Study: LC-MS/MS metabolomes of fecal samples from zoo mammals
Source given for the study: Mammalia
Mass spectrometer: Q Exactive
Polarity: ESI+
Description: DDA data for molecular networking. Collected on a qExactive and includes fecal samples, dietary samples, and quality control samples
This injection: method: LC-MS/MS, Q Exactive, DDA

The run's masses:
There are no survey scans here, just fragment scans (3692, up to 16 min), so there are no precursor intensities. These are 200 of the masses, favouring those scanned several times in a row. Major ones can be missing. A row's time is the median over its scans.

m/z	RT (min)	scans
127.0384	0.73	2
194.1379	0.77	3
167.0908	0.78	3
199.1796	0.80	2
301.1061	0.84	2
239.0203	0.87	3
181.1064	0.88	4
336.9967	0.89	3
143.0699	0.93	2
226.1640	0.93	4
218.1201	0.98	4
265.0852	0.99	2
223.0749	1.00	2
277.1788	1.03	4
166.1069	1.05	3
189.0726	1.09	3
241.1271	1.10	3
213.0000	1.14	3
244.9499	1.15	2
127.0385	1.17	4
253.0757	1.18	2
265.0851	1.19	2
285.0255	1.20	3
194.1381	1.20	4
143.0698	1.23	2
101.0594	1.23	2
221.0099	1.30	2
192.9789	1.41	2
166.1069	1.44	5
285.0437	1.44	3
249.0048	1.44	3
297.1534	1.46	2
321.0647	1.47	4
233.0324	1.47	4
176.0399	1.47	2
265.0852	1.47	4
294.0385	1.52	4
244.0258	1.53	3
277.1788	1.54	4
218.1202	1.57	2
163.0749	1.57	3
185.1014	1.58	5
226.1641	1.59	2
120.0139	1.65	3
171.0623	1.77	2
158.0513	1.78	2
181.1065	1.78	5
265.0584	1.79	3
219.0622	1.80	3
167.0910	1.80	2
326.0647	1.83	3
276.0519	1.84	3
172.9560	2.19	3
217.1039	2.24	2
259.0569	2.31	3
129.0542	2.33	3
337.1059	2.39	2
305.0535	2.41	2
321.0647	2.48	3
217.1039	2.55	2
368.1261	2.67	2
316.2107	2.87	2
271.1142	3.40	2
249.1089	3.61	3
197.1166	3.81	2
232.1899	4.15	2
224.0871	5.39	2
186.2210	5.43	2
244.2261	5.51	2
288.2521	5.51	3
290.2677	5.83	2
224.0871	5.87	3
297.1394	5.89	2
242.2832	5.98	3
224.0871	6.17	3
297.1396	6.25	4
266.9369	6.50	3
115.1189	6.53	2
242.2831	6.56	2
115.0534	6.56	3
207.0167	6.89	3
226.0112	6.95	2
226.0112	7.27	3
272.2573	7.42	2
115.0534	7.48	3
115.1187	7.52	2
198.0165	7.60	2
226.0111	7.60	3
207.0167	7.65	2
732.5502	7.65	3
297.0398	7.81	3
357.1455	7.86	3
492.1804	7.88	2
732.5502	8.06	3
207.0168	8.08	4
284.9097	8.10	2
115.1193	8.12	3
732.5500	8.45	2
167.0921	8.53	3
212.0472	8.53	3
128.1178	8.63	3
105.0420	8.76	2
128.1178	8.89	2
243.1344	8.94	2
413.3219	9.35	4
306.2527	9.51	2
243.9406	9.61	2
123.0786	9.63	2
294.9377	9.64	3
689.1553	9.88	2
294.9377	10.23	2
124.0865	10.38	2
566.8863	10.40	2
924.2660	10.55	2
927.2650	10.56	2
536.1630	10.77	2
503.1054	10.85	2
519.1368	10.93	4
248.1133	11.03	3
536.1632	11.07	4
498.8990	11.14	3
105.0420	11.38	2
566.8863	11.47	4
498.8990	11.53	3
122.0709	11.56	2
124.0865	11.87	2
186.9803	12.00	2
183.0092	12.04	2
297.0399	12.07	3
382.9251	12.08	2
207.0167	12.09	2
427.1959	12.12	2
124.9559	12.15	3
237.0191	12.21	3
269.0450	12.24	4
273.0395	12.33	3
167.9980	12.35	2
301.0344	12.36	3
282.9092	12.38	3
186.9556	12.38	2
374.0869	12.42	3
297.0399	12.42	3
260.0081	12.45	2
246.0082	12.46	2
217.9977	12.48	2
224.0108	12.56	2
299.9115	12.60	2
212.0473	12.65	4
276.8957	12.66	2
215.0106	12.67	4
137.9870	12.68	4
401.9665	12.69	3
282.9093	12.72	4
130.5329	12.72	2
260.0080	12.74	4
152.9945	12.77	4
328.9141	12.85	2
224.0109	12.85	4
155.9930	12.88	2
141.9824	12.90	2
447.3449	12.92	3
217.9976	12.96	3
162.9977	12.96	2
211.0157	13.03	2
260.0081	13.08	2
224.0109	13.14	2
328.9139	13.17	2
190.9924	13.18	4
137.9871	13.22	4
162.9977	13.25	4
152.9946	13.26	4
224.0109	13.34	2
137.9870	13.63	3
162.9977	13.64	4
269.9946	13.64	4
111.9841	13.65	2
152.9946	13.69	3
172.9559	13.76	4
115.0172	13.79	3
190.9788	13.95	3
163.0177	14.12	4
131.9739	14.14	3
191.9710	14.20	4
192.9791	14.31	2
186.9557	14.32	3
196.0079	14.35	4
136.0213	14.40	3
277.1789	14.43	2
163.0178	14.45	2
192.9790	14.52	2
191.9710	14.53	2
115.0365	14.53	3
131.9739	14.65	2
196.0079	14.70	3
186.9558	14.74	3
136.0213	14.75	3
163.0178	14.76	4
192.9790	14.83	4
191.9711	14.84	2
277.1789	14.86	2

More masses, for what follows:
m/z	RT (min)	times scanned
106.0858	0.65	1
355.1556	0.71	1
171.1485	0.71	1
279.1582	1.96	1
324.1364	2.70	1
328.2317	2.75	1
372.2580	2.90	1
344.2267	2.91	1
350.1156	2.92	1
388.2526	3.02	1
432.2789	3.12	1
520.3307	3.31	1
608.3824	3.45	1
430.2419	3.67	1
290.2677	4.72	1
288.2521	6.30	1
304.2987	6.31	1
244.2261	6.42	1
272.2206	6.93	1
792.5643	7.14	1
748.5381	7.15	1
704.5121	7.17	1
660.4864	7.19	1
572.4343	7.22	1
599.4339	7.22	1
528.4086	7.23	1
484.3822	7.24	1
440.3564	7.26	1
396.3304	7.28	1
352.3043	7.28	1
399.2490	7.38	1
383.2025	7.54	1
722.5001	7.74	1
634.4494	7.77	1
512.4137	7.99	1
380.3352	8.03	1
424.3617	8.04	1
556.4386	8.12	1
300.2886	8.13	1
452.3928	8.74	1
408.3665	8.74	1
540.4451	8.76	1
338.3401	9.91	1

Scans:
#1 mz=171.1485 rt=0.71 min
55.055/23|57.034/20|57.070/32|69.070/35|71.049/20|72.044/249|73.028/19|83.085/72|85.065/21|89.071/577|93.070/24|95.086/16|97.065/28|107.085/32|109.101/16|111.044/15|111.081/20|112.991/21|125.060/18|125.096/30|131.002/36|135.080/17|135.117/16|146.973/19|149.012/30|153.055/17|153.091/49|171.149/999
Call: Tentatively 3-Cyclohexyl-1,1-dimethylurea, CN(C)C(=O)NC1CCCCC1 (C9H18N2O, [M+H]+). Estimated probability 0.63.
Structure candidates for C9H18N2O [M+H]+, most likely first:
3-Cyclohexyl-1,1-dimethylurea, CN(C)C(=O)NC1CCCCC1: 0.63
not listed: 0.37
Assigned peaks:
171.149 C9H19N2O+ precursor
125.096 C8H13O+
107.085 C8H11+
97.065 C6H9O+
93.070 C7H9+
89.071 C3H9N2O+
83.085 C6H11+
72.044 C3H6NO+
69.070 C5H9+
57.070 C4H9+
55.055 C4H7+

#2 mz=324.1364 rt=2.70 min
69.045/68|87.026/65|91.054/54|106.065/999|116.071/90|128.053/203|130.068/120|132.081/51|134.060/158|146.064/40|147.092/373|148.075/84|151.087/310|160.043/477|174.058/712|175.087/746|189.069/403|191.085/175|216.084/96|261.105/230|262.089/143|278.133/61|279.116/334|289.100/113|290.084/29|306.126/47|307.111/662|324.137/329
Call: Likely CC1(C)SC(CNC(=O)C(N)c2ccccc2)NC1C(=O)O (C15H21N3O3S, [M+H]+). Estimated probability 0.71.
Structure candidates for C15H21N3O3S [M+H]+, most likely first:
CC1(C)SC(CNC(=O)C(N)c2ccccc2)NC1C(=O)O: 0.71
not listed: 0.29
Assigned peaks:
324.137 C15H22N3O3S+ precursor
307.111 C15H19N2O3S+
306.126 C15H20N3O2S+
289.100 C15H17N2O2S+
279.116 C14H19N2O2S+
278.133 C14H20N3OS+
262.089 C14H16NO2S+
261.105 C14H17N2OS+
216.084 C13H14NS+
191.085 C7H15N2O2S+ (piece *NCC1NC(C(=O)O)C(C)(C)S1)
189.069 C7H13N2O2S+ (piece *NCC1NC(C(=O)O)C(C)(C)S1)
175.087 C10H11N2O+
174.058 C7H12NO2S+ (piece *CC1NC(C(=O)O)C(C)(C)S1)
160.043 C6H10NO2S+ (piece *C1NC(C(=O)O)C(C)(C)S1)
151.087 C8H11N2O+ (piece *NC(=O)C(N)c1ccccc1)
148.075 C9H10NO+
147.092 C9H11N2+
146.064 C6H12NOS+
134.060 C8H8NO+ (piece *C(=O)C(N)c1ccccc1)
132.081 C9H10N+
130.068 C6H12NS+
128.053 C6H10NS+
116.071 C5H10NO2+
106.065 C7H8N+ (piece *C(N)c1ccccc1)
91.054 C7H7+ benzyl/tropylium
87.026 C4H7S+
69.045 C3H5N2+

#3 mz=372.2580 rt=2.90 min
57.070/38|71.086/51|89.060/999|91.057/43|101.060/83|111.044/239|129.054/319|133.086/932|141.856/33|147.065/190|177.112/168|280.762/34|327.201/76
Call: Tentatively CCOCCOCCOCCOCCOCCOCCOCCO (C16H34O8, [M+NH4]+). Estimated probability 0.51. Class: Organooxygen compounds. A better scan would help confirm this.
Structure candidates for C16H34O8 [M+NH4]+, most likely first:
CCOCCOCCOCCOCCOCCOCCOCCO: 0.51
not listed: 0.49
Assigned peaks:
327.201 C14H31O8+
177.112 C8H17O4+
147.065 C6H11O4+
133.086 C6H13O3+
129.054 C6H9O3+
111.044 C6H7O2+
101.060 C5H9O2+
89.060 C4H9O2+
71.086 C5H11+

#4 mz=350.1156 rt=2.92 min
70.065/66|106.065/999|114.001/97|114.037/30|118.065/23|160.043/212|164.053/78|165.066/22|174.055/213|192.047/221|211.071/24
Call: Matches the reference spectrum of Ampicillin. Formula C16H19N3O4S, ion [M+H]+, structure CC1(C)SC2C(NC(=O)C(N)c3ccccc3)C(=O)N2C1C(=O)O.
Assigned peaks:
211.071 C9H11N2O4+
192.047 C10H10NOS+
174.055 C10H8NO2+
165.066 C8H9N2O2+
164.053 C9H10NS+
160.043 C6H10NO2S+
118.065 C8H8N+
114.037 C5H8NS+
114.001 C4H4NOS+
106.065 C7H8N+ (piece *C(N)c1ccccc1)
70.065 C4H8N+

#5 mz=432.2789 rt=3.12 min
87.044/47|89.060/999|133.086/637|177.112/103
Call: Likely Nonaethylene glycol, OCCOCCOCCOCCOCCOCCOCCOCCOCCO (C18H38O10, [M+NH4]+). Estimated probability 0.87.
Structure candidates for C18H38O10 [M+NH4]+, most likely first:
Nonaethylene glycol, OCCOCCOCCOCCOCCOCCOCCOCCOCCO: 0.87
not listed: 0.13
Assigned peaks:
177.112 C8H17O4+ (piece *CCOCCOCCOCCO)
133.086 C6H13O3+ (piece *CCOCCOCCO)
89.060 C4H9O2+ (piece *CCOCCO)
87.044 C4H7O2+

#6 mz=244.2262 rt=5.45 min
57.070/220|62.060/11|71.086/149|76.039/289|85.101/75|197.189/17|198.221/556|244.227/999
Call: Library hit: CCCCCCCCCCCCNCC(=O)O; C14H29NO2; [M+H]+. Branching and double-bond position are not determined by this spectrum.
Assigned peaks:
244.227 C14H30NO2+ precursor
198.221 C13H28N+
85.101 C6H13+
76.039 C2H6NO2+
71.086 C5H11+
57.070 C4H9+

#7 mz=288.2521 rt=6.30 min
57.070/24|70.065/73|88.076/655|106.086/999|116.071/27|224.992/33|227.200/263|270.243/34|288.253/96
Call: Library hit: Lauryl diethanolamide; C16H33NO3; [M+H]+; N(CCO)(CCO)C(=O)CCCCCCCCCCC. Chain, branch and double-bond positions are not determined.
Assigned peaks:
288.253 C16H34NO3+ precursor
270.243 C16H32NO2+
227.200 C14H27O2+
106.086 C4H12NO2+
88.076 C4H10NO+
70.065 C4H8N+

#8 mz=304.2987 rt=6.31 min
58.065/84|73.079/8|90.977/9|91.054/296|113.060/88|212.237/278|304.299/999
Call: [M]+ of C21H38N: Benzododecinium, CCCCCCCCCCCC[N+](C)(C)Cc1ccccc1, or an isomer much like it. Estimated probability 0.98.
Assigned peaks:
304.299 C21H38N+ precursor
212.237 C14H30N+
91.054 C7H7+
58.065 C3H8N+

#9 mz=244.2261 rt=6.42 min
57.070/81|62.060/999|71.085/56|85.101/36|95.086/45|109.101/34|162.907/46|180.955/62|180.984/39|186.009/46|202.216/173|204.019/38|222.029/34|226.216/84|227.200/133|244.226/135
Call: NAE 12:0, C14H29NO2, [M+H]+; N-acylethanolamine by its class-specific fragments.
Assigned peaks:
244.226 C14H30NO2+ precursor
227.200 C14H27O2+
226.216 C14H28NO+
202.216 C12H28NO+
95.086 C7H11+
71.085 C5H11+
62.060 C2H8NO+
57.070 C4H9+

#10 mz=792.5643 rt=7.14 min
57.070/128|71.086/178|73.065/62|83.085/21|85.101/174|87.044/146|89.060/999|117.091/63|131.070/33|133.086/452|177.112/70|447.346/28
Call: Likely CCCCCCCCCCOCCOCCOCCOCCOCCOCCOCCOCCOCCOCCOCCOCCOCCOCCO or a close isomer (C38H78O15, [M+NH4]+). Estimated probability 0.71.
Assigned peaks:
177.112 C8H17O4+
133.086 C6H13O3+
117.091 C6H13O2+
89.060 C4H9O2+
87.044 C4H7O2+
85.101 C6H13+
73.065 C4H9O+
71.086 C5H11+
57.070 C4H9+

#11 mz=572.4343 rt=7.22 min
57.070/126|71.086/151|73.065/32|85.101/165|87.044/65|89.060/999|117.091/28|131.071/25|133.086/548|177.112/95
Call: [M+NH4]+ of C28H58O10; a weak lead is CCCCCCCCCCOCCOCCOCCOCCOCCOCCOCCOCCOCCO or something close to it. Estimated probability 0.54.
Assigned peaks:
177.112 C8H17O4+
133.086 C6H13O3+
89.060 C4H9O2+
87.044 C4H7O2+
85.101 C6H13+
71.086 C5H11+
57.070 C4H9+

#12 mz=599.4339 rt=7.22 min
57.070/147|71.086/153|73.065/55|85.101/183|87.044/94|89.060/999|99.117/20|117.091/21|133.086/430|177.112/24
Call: [M+H]+ of C30H62O11; a weak lead is CCCCCCCCCCOCCOCCOCCOCCOCCOCCOCCOCCOCCOCCO or something close to it. Estimated probability 0.61.
Assigned peaks:
133.086 C6H13O3+
89.060 C4H9O2+
87.044 C4H7O2+
85.101 C6H13+
73.065 C4H9O+
71.086 C5H11+
57.070 C4H9+

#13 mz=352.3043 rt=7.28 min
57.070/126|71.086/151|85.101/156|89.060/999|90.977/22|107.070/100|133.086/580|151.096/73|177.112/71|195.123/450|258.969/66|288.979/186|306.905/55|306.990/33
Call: [M+NH4]+ of C18H38O5; a weak lead is 2-[2-[2-(2-decoxyethoxy)ethoxy]ethoxy]ethanol, CCCCCCCCCCOCCOCCOCCOCCO or something close to it. Estimated probability 0.57. Class: Organooxygen compounds.
Assigned peaks:
195.123 C8H19O5+
151.096 C6H15O4+
107.070 C4H11O3+
85.101 C6H13+
71.086 C5H11+
57.070 C4H9+

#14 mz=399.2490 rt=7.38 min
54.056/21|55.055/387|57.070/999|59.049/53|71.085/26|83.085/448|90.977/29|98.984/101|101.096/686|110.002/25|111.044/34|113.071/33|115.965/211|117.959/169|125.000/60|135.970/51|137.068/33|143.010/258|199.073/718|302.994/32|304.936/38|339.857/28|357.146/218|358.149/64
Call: [M+H]+, C18H39O7P, CCCCOCCOP(=O)(OCCOCCCC)OCCOCCCC, Tri(butoxyethyl)phosphate [level 2].
Assigned peaks:
199.073 C6H16O5P+
143.010 C2H8O5P+
125.000 C2H6O4P+
101.096 C6H13O+ (piece *CCOCCCC)
98.984 H4O4P+
83.085 C6H11+
59.049 C3H7O+
57.070 C4H9+ (piece *CCCC)
55.055 C4H7+

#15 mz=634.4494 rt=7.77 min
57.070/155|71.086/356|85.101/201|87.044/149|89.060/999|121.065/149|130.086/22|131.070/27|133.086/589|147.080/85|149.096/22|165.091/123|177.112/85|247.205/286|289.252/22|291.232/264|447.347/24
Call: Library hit: Nonoxynol-9; C33H60O10; [M+NH4]+; CCCCCCCCCc1ccc(OCCOCCOCCOCCOCCOCCOCCOCCOCCO)cc1.
Assigned peaks:
291.232 C19H31O2+ (piece *CCOCCOc1ccc(CCCCCCCCC)cc1)
247.205 C17H27O+ (piece *CCOc1ccc(CCCCCCCCC)cc1)
177.112 C8H17O4+ (piece *CCOCCOCCOCCO)
165.091 C10H13O2+
149.096 C10H13O+
147.080 C10H11O+
133.086 C6H13O3+ (piece *CCOCCOCCO)
131.070 C6H11O3+
121.065 C8H9O+
89.060 C4H9O2+ (piece *CCOCCO)
87.044 C4H7O2+
85.101 C6H13+ (piece *CCCCCC)
71.086 C5H11+ (piece *CCCCC)
57.070 C4H9+ (piece *CCCC)

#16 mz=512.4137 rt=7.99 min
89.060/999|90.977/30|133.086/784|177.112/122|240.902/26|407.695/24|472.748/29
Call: [M+NH4]+ of C26H54O8; a weak lead is Dodecylheptaglycol, CCCCCCCCCCCCOCCOCCOCCOCCOCCOCCOCCO or something close to it. Estimated probability 0.56. Class: Organooxygen compounds.
Assigned peaks:
177.112 C8H17O4+
133.086 C6H13O3+
89.060 C4H9O2+

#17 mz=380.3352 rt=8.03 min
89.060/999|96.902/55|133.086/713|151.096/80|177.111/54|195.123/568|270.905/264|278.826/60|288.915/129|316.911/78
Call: [M+NH4]+ of C20H42O5; a weak lead is 3,6,9,12-Tetraoxatetracosan-1-ol, CCCCCCCCCCCCOCCOCCOCCOCCO or something close to it. Estimated probability 0.67. Class: Organooxygen compounds.
Assigned peaks:
195.123 C8H19O5+
151.096 C6H15O4+

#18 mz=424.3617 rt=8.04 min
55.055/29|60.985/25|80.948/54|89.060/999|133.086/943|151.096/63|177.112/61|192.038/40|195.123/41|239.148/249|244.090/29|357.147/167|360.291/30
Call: Likely Laureth-5, CCCCCCCCCCCCOCCOCCOCCOCCOCCO or a close isomer (C22H46O6, [M+NH4]+). Estimated probability 0.76.
Structure candidates for C22H46O6 [M+NH4]+, most likely first:
Laureth-5, CCCCCCCCCCCCOCCOCCOCCOCCOCCO: 0.48
CCCCCCCCCCC(C)OCCOCCOCCOCCOCCO: 0.17
CCCCCCCCCC(CC)OCCOCCOCCOCCOCCO: 0.09
CCCCCCCC(CCCC)OCCOCCOCCOCCOCCO: 0.04
not listed: 0.22
Assigned peaks:
239.148 C10H23O6+
195.123 C8H19O5+
151.096 C6H15O4+

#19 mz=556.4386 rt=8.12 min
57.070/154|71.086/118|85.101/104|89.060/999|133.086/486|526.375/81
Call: Likely Octaethylene glycol monododecyl ether, CCCCCCCCCCCCOCCOCCOCCOCCOCCOCCOCCOCCO or a close isomer (C28H58O9, [M+NH4]+). Estimated probability 0.73. Class: Organooxygen compounds.
Assigned peaks:
133.086 C6H13O3+
89.060 C4H9O2+
85.101 C6H13+
71.086 C5H11+
57.070 C4H9+

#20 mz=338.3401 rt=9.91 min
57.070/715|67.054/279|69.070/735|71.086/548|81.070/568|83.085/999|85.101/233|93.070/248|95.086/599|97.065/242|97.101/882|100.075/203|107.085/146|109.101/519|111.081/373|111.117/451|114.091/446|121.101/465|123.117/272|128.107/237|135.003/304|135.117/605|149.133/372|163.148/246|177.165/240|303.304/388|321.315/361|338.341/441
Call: C22H43NO, seen as [M+H]+: FA 22:1 amide.
Assigned peaks:
338.341 C22H44NO+ precursor
321.315 C22H41O+
303.304 C22H39+
177.165 C13H21+
163.148 C12H19+
149.133 C11H17+
135.117 C10H15+
128.107 C7H14NO+
123.117 C9H15+
121.101 C9H13+
114.091 C6H12NO+
111.117 C8H15+
111.081 C7H11O+
109.101 C8H13+
107.085 C8H11+
100.075 C5H10NO+
97.101 C7H13+
97.065 C6H9O+
95.086 C7H11+
93.070 C7H9+
85.101 C6H13+
83.085 C6H11+
81.070 C6H9+
71.086 C5H11+
69.070 C5H9+
67.054 C5H7+
57.070 C4H9+

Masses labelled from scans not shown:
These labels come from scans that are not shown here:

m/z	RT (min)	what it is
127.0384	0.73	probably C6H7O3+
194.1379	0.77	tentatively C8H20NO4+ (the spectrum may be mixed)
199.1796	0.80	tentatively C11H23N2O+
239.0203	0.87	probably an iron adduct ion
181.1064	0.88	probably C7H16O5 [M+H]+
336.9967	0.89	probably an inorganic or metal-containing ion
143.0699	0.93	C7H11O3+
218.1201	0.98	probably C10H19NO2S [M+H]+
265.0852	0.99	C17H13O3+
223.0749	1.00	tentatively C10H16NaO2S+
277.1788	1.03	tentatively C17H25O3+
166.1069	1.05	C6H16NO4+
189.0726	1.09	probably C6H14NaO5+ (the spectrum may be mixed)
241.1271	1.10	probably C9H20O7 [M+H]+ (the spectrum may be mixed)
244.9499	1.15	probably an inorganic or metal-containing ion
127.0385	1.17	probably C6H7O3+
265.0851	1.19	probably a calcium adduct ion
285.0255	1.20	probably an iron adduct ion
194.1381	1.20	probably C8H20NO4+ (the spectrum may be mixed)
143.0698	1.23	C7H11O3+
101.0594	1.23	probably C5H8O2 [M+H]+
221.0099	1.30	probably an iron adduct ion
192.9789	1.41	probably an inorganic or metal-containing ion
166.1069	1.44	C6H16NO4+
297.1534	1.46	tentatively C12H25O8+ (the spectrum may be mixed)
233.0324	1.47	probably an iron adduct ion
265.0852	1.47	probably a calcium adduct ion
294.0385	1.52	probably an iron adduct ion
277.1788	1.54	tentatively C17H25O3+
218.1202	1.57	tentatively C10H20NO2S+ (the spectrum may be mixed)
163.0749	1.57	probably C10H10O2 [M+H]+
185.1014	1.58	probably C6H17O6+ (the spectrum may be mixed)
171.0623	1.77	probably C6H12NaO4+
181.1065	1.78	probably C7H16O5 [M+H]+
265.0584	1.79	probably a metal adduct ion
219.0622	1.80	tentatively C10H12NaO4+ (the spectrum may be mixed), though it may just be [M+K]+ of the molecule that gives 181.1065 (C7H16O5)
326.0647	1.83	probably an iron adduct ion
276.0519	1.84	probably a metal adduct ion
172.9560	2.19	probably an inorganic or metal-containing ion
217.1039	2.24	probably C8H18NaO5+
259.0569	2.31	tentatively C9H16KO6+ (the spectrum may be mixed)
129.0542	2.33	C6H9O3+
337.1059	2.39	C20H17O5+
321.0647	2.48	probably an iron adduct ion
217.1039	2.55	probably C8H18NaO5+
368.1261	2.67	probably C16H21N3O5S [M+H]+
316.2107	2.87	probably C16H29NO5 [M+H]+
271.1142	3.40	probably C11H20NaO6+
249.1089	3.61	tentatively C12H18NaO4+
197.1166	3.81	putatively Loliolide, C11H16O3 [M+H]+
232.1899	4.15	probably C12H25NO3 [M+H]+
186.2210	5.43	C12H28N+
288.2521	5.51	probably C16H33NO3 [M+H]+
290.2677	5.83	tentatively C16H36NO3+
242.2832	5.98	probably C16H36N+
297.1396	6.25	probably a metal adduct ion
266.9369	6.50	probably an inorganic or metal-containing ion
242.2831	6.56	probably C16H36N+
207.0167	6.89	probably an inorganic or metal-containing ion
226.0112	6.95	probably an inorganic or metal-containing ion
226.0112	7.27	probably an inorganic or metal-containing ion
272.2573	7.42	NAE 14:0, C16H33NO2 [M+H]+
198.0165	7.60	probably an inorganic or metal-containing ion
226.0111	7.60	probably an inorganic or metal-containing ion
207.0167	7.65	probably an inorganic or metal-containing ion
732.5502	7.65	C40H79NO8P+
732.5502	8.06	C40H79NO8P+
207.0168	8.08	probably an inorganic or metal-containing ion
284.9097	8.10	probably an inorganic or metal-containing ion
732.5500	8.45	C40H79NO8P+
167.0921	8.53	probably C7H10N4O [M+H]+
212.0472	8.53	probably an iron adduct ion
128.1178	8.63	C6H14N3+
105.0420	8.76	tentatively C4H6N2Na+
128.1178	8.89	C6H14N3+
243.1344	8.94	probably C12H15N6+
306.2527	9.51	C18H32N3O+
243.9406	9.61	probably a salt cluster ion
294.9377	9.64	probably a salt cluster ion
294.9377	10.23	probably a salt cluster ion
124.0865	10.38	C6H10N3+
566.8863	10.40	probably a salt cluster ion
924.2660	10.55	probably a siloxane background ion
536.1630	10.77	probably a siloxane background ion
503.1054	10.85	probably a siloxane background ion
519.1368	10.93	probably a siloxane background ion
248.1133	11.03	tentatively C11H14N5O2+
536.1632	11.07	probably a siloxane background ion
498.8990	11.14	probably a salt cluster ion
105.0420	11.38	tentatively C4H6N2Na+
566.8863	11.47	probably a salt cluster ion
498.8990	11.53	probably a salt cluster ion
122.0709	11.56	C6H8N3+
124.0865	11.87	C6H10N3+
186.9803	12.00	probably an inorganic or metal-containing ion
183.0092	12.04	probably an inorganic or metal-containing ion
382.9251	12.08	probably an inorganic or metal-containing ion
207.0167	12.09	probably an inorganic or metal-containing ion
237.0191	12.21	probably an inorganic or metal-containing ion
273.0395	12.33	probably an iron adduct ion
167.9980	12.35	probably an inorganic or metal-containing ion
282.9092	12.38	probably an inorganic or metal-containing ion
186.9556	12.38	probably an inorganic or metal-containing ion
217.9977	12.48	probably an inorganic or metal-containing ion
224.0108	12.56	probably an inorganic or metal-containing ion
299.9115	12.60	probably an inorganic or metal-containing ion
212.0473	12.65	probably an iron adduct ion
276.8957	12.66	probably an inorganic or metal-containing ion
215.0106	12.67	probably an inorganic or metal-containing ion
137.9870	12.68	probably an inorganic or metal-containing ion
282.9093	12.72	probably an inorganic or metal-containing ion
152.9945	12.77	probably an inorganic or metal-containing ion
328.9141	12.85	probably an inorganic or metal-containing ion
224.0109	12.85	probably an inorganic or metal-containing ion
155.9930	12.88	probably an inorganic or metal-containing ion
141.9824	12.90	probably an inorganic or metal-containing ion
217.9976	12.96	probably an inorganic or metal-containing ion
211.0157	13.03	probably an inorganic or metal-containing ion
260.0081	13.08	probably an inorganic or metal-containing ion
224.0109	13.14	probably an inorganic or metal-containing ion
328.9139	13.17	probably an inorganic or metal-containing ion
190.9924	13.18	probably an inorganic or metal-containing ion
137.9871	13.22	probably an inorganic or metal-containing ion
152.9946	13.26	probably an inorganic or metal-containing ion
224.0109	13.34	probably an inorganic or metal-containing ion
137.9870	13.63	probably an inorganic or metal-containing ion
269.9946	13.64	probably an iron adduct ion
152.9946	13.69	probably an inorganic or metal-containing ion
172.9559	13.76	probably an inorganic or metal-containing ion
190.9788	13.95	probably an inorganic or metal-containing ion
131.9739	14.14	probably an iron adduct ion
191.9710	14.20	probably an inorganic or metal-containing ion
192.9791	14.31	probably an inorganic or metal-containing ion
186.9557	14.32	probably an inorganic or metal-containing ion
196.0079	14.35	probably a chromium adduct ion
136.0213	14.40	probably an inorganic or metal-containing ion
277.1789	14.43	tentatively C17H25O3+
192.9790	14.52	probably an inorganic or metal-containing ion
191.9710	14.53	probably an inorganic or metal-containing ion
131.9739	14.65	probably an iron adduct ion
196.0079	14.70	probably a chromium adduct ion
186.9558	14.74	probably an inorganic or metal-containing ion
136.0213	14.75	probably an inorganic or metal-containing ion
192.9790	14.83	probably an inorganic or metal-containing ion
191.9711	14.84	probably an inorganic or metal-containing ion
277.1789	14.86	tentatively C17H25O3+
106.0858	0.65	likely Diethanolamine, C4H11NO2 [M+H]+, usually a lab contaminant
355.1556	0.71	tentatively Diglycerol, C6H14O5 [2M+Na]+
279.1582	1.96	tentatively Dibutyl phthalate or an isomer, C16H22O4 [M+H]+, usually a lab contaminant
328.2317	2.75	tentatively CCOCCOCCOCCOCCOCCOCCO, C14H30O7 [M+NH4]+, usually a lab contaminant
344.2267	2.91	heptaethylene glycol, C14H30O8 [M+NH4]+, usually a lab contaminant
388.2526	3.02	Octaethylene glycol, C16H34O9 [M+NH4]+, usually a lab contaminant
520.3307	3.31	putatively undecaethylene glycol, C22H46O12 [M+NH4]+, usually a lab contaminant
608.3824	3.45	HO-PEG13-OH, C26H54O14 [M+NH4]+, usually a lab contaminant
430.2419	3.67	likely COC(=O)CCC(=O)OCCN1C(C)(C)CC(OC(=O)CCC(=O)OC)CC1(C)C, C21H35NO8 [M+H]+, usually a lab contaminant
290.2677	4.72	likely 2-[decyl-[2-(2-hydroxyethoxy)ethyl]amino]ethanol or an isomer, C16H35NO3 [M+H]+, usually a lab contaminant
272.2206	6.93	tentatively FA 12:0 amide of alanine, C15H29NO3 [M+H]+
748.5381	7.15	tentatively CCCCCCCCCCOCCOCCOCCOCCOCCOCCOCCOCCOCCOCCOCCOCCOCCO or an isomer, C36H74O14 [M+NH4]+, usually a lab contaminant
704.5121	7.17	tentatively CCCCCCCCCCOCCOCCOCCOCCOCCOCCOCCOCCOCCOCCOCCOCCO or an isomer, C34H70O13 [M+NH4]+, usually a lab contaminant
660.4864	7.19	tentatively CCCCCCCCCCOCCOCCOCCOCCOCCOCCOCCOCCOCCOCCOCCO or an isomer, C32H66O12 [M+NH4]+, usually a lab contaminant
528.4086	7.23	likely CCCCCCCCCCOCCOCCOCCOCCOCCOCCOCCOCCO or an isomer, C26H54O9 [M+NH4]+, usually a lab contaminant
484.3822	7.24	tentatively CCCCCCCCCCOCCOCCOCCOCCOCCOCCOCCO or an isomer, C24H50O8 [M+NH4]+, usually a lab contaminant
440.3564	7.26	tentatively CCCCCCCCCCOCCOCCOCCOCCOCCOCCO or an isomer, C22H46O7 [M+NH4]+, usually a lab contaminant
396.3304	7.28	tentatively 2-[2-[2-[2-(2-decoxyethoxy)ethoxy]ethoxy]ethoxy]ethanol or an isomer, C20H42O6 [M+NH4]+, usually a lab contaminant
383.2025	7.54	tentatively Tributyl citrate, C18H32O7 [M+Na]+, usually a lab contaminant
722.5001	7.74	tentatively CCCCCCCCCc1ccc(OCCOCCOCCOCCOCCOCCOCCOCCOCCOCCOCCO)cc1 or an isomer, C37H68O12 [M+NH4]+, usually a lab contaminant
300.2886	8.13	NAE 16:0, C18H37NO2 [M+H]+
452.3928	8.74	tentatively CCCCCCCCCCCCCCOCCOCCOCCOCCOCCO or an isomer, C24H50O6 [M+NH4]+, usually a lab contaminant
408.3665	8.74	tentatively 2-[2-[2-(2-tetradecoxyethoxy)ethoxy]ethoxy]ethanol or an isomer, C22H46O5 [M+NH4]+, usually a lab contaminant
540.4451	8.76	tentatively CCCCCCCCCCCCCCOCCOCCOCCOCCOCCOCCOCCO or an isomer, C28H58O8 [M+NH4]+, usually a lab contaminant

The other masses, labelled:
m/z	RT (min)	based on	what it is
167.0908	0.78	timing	probably [M+H]+ of the molecule that gives 355.1556 (tentatively Diglycerol)
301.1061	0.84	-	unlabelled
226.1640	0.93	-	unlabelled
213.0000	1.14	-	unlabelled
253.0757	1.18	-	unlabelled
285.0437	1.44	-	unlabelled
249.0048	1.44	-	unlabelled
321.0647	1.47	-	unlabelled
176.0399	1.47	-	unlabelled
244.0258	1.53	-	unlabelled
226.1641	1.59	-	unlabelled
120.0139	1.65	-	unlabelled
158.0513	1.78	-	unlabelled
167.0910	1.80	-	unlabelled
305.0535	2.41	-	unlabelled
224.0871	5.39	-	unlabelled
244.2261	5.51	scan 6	putatively CCCCCCCCCCCCNCC(=O)O or an isomer, C14H29NO2 [M+H]+, usually a lab contaminant
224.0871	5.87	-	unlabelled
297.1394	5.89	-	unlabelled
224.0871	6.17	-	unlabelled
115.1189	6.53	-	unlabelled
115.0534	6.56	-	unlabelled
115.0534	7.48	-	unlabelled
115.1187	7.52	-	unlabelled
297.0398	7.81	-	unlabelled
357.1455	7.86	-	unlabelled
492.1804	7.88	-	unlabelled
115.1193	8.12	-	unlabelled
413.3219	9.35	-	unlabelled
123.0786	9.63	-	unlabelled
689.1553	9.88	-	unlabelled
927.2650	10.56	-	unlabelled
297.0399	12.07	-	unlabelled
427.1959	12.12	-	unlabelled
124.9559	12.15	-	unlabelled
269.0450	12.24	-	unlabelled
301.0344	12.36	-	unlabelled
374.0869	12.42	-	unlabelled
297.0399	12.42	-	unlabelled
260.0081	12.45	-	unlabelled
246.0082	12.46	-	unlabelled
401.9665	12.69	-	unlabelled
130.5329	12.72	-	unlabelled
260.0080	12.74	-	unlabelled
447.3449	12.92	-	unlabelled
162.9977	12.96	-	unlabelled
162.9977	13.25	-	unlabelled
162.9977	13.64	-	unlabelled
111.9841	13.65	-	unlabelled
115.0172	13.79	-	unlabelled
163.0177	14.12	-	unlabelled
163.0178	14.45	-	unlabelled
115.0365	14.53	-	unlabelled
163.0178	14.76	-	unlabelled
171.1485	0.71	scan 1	tentatively 3-Cyclohexyl-1,1-dimethylurea, C9H18N2O [M+H]+
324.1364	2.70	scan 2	likely CC1(C)SC(CNC(=O)C(N)c2ccccc2)NC1C(=O)O, C15H21N3O3S [M+H]+
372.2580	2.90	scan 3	tentatively CCOCCOCCOCCOCCOCCOCCOCCO, C16H34O8 [M+NH4]+, usually a lab contaminant
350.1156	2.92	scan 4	putatively Ampicillin, C16H19N3O4S [M+H]+
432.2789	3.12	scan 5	likely Nonaethylene glycol, C18H38O10 [M+NH4]+, usually a lab contaminant
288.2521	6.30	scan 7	putatively Lauryl diethanolamide or an isomer, C16H33NO3 [M+H]+, usually a lab contaminant
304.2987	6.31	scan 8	Benzododecinium or an isomer, C21H38N [M]+, usually a lab contaminant
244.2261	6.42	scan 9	NAE 12:0, C14H29NO2 [M+H]+
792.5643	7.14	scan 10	likely CCCCCCCCCCOCCOCCOCCOCCOCCOCCOCCOCCOCCOCCOCCOCCOCCOCCO or an isomer, C38H78O15 [M+NH4]+, usually a lab contaminant
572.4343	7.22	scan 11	tentatively CCCCCCCCCCOCCOCCOCCOCCOCCOCCOCCOCCOCCO or an isomer, C28H58O10 [M+NH4]+, usually a lab contaminant
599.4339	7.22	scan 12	tentatively CCCCCCCCCCOCCOCCOCCOCCOCCOCCOCCOCCOCCOCCO or an isomer, C30H62O11 [M+H]+, usually a lab contaminant
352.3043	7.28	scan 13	tentatively 2-[2-[2-(2-decoxyethoxy)ethoxy]ethoxy]ethanol or an isomer, C18H38O5 [M+NH4]+, usually a lab contaminant
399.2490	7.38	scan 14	putatively Tri(butoxyethyl)phosphate, C18H39O7P [M+H]+, usually a lab contaminant
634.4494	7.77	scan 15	putatively Nonoxynol-9, C33H60O10 [M+NH4]+, usually a lab contaminant
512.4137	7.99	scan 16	tentatively Dodecylheptaglycol or an isomer, C26H54O8 [M+NH4]+, usually a lab contaminant
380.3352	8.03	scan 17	tentatively 3,6,9,12-Tetraoxatetracosan-1-ol or an isomer, C20H42O5 [M+NH4]+, usually a lab contaminant
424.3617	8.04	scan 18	likely Laureth-5 or an isomer, C22H46O6 [M+NH4]+, usually a lab contaminant
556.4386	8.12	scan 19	likely Octaethylene glycol monododecyl ether or an isomer, C28H58O9 [M+NH4]+, usually a lab contaminant
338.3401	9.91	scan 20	putatively FA 22:1 amide, C22H43NO [M+H]+, usually a lab contaminant

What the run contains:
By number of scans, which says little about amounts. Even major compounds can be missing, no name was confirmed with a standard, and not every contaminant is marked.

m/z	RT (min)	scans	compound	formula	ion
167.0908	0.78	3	tentatively Diglycerol	C6H14O5	probably [M+H]+
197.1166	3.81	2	putatively Loliolide	C11H16O3	[M+H]+
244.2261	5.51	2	putatively CCCCCCCCCCCCNCC(=O)O or an isomer, usually a lab contaminant	C14H29NO2	[M+H]+
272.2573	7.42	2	NAE 14:0	C16H33NO2	[M+H]+
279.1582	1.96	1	tentatively Dibutyl phthalate or an isomer, usually a lab contaminant	C16H22O4	[M+H]+
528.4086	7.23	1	likely CCCCCCCCCCOCCOCCOCCOCCOCCOCCOCCOCCO or an isomer, usually a lab contaminant	C26H54O9	[M+NH4]+
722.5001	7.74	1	tentatively CCCCCCCCCc1ccc(OCCOCCOCCOCCOCCOCCOCCOCCOCCOCCOCCO)cc1 or an isomer, usually a lab contaminant	C37H68O12	[M+NH4]+
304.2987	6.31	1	Benzododecinium or an isomer, usually a lab contaminant	C21H38N	[M]+
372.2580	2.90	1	tentatively CCOCCOCCOCCOCCOCCOCCOCCO, usually a lab contaminant	C16H34O8	[M+NH4]+
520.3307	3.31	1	putatively undecaethylene glycol, usually a lab contaminant	C22H46O12	[M+NH4]+
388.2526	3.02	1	Octaethylene glycol, usually a lab contaminant	C16H34O9	[M+NH4]+
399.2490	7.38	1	putatively Tri(butoxyethyl)phosphate, usually a lab contaminant	C18H39O7P	[M+H]+
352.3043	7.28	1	tentatively 2-[2-[2-(2-decoxyethoxy)ethoxy]ethoxy]ethanol or an isomer, usually a lab contaminant	C18H38O5	[M+NH4]+
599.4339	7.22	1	tentatively CCCCCCCCCCOCCOCCOCCOCCOCCOCCOCCOCCOCCOCCO or an isomer, usually a lab contaminant	C30H62O11	[M+H]+
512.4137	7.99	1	tentatively Dodecylheptaglycol or an isomer, usually a lab contaminant	C26H54O8	[M+NH4]+
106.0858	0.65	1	likely Diethanolamine, usually a lab contaminant	C4H11NO2	[M+H]+
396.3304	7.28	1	tentatively 2-[2-[2-[2-(2-decoxyethoxy)ethoxy]ethoxy]ethoxy]ethanol or an isomer, usually a lab contaminant	C20H42O6	[M+NH4]+
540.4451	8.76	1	tentatively CCCCCCCCCCCCCCOCCOCCOCCOCCOCCOCCOCCO or an isomer, usually a lab contaminant	C28H58O8	[M+NH4]+
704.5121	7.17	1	tentatively CCCCCCCCCCOCCOCCOCCOCCOCCOCCOCCOCCOCCOCCOCCOCCO or an isomer, usually a lab contaminant	C34H70O13	[M+NH4]+
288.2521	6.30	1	putatively Lauryl diethanolamide or an isomer, usually a lab contaminant	C16H33NO3	[M+H]+
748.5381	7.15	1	tentatively CCCCCCCCCCOCCOCCOCCOCCOCCOCCOCCOCCOCCOCCOCCOCCOCCO or an isomer, usually a lab contaminant	C36H74O14	[M+NH4]+
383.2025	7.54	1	tentatively Tributyl citrate, usually a lab contaminant	C18H32O7	[M+Na]+
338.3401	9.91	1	putatively FA 22:1 amide, usually a lab contaminant	C22H43NO	[M+H]+
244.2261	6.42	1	NAE 12:0	C14H29NO2	[M+H]+
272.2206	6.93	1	tentatively FA 12:0 amide of alanine	C15H29NO3	[M+H]+
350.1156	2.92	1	putatively Ampicillin	C16H19N3O4S	[M+H]+
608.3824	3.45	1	HO-PEG13-OH, usually a lab contaminant	C26H54O14	[M+NH4]+
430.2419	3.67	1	likely COC(=O)CCC(=O)OCCN1C(C)(C)CC(OC(=O)CCC(=O)OC)CC1(C)C, usually a lab contaminant	C21H35NO8	[M+H]+
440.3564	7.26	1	tentatively CCCCCCCCCCOCCOCCOCCOCCOCCOCCO or an isomer, usually a lab contaminant	C22H46O7	[M+NH4]+
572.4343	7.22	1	tentatively CCCCCCCCCCOCCOCCOCCOCCOCCOCCOCCOCCOCCO or an isomer, usually a lab contaminant	C28H58O10	[M+NH4]+
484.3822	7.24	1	tentatively CCCCCCCCCCOCCOCCOCCOCCOCCOCCOCCO or an isomer, usually a lab contaminant	C24H50O8	[M+NH4]+
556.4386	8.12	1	likely Octaethylene glycol monododecyl ether or an isomer, usually a lab contaminant	C28H58O9	[M+NH4]+
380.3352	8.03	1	tentatively 3,6,9,12-Tetraoxatetracosan-1-ol or an isomer, usually a lab contaminant	C20H42O5	[M+NH4]+
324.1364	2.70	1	likely CC1(C)SC(CNC(=O)C(N)c2ccccc2)NC1C(=O)O	C15H21N3O3S	[M+H]+
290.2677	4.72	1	likely 2-[decyl-[2-(2-hydroxyethoxy)ethyl]amino]ethanol or an isomer, usually a lab contaminant	C16H35NO3	[M+H]+
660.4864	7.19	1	tentatively CCCCCCCCCCOCCOCCOCCOCCOCCOCCOCCOCCOCCOCCOCCO or an isomer, usually a lab contaminant	C32H66O12	[M+NH4]+
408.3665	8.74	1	tentatively 2-[2-[2-(2-tetradecoxyethoxy)ethoxy]ethoxy]ethanol or an isomer, usually a lab contaminant	C22H46O5	[M+NH4]+
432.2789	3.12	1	likely Nonaethylene glycol, usually a lab contaminant	C18H38O10	[M+NH4]+
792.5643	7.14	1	likely CCCCCCCCCCOCCOCCOCCOCCOCCOCCOCCOCCOCCOCCOCCOCCOCCOCCO or an isomer, usually a lab contaminant	C38H78O15	[M+NH4]+
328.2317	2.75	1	tentatively CCOCCOCCOCCOCCOCCOCCO, usually a lab contaminant	C14H30O7	[M+NH4]+
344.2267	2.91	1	heptaethylene glycol, usually a lab contaminant	C14H30O8	[M+NH4]+
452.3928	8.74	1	tentatively CCCCCCCCCCCCCCOCCOCCOCCOCCOCCO or an isomer, usually a lab contaminant	C24H50O6	[M+NH4]+
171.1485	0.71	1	tentatively 3-Cyclohexyl-1,1-dimethylurea	C9H18N2O	[M+H]+
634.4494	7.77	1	putatively Nonoxynol-9, usually a lab contaminant	C33H60O10	[M+NH4]+
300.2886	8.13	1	NAE 16:0	C18H37NO2	[M+H]+
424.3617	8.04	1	likely Laureth-5 or an isomer, usually a lab contaminant	C22H46O6	[M+NH4]+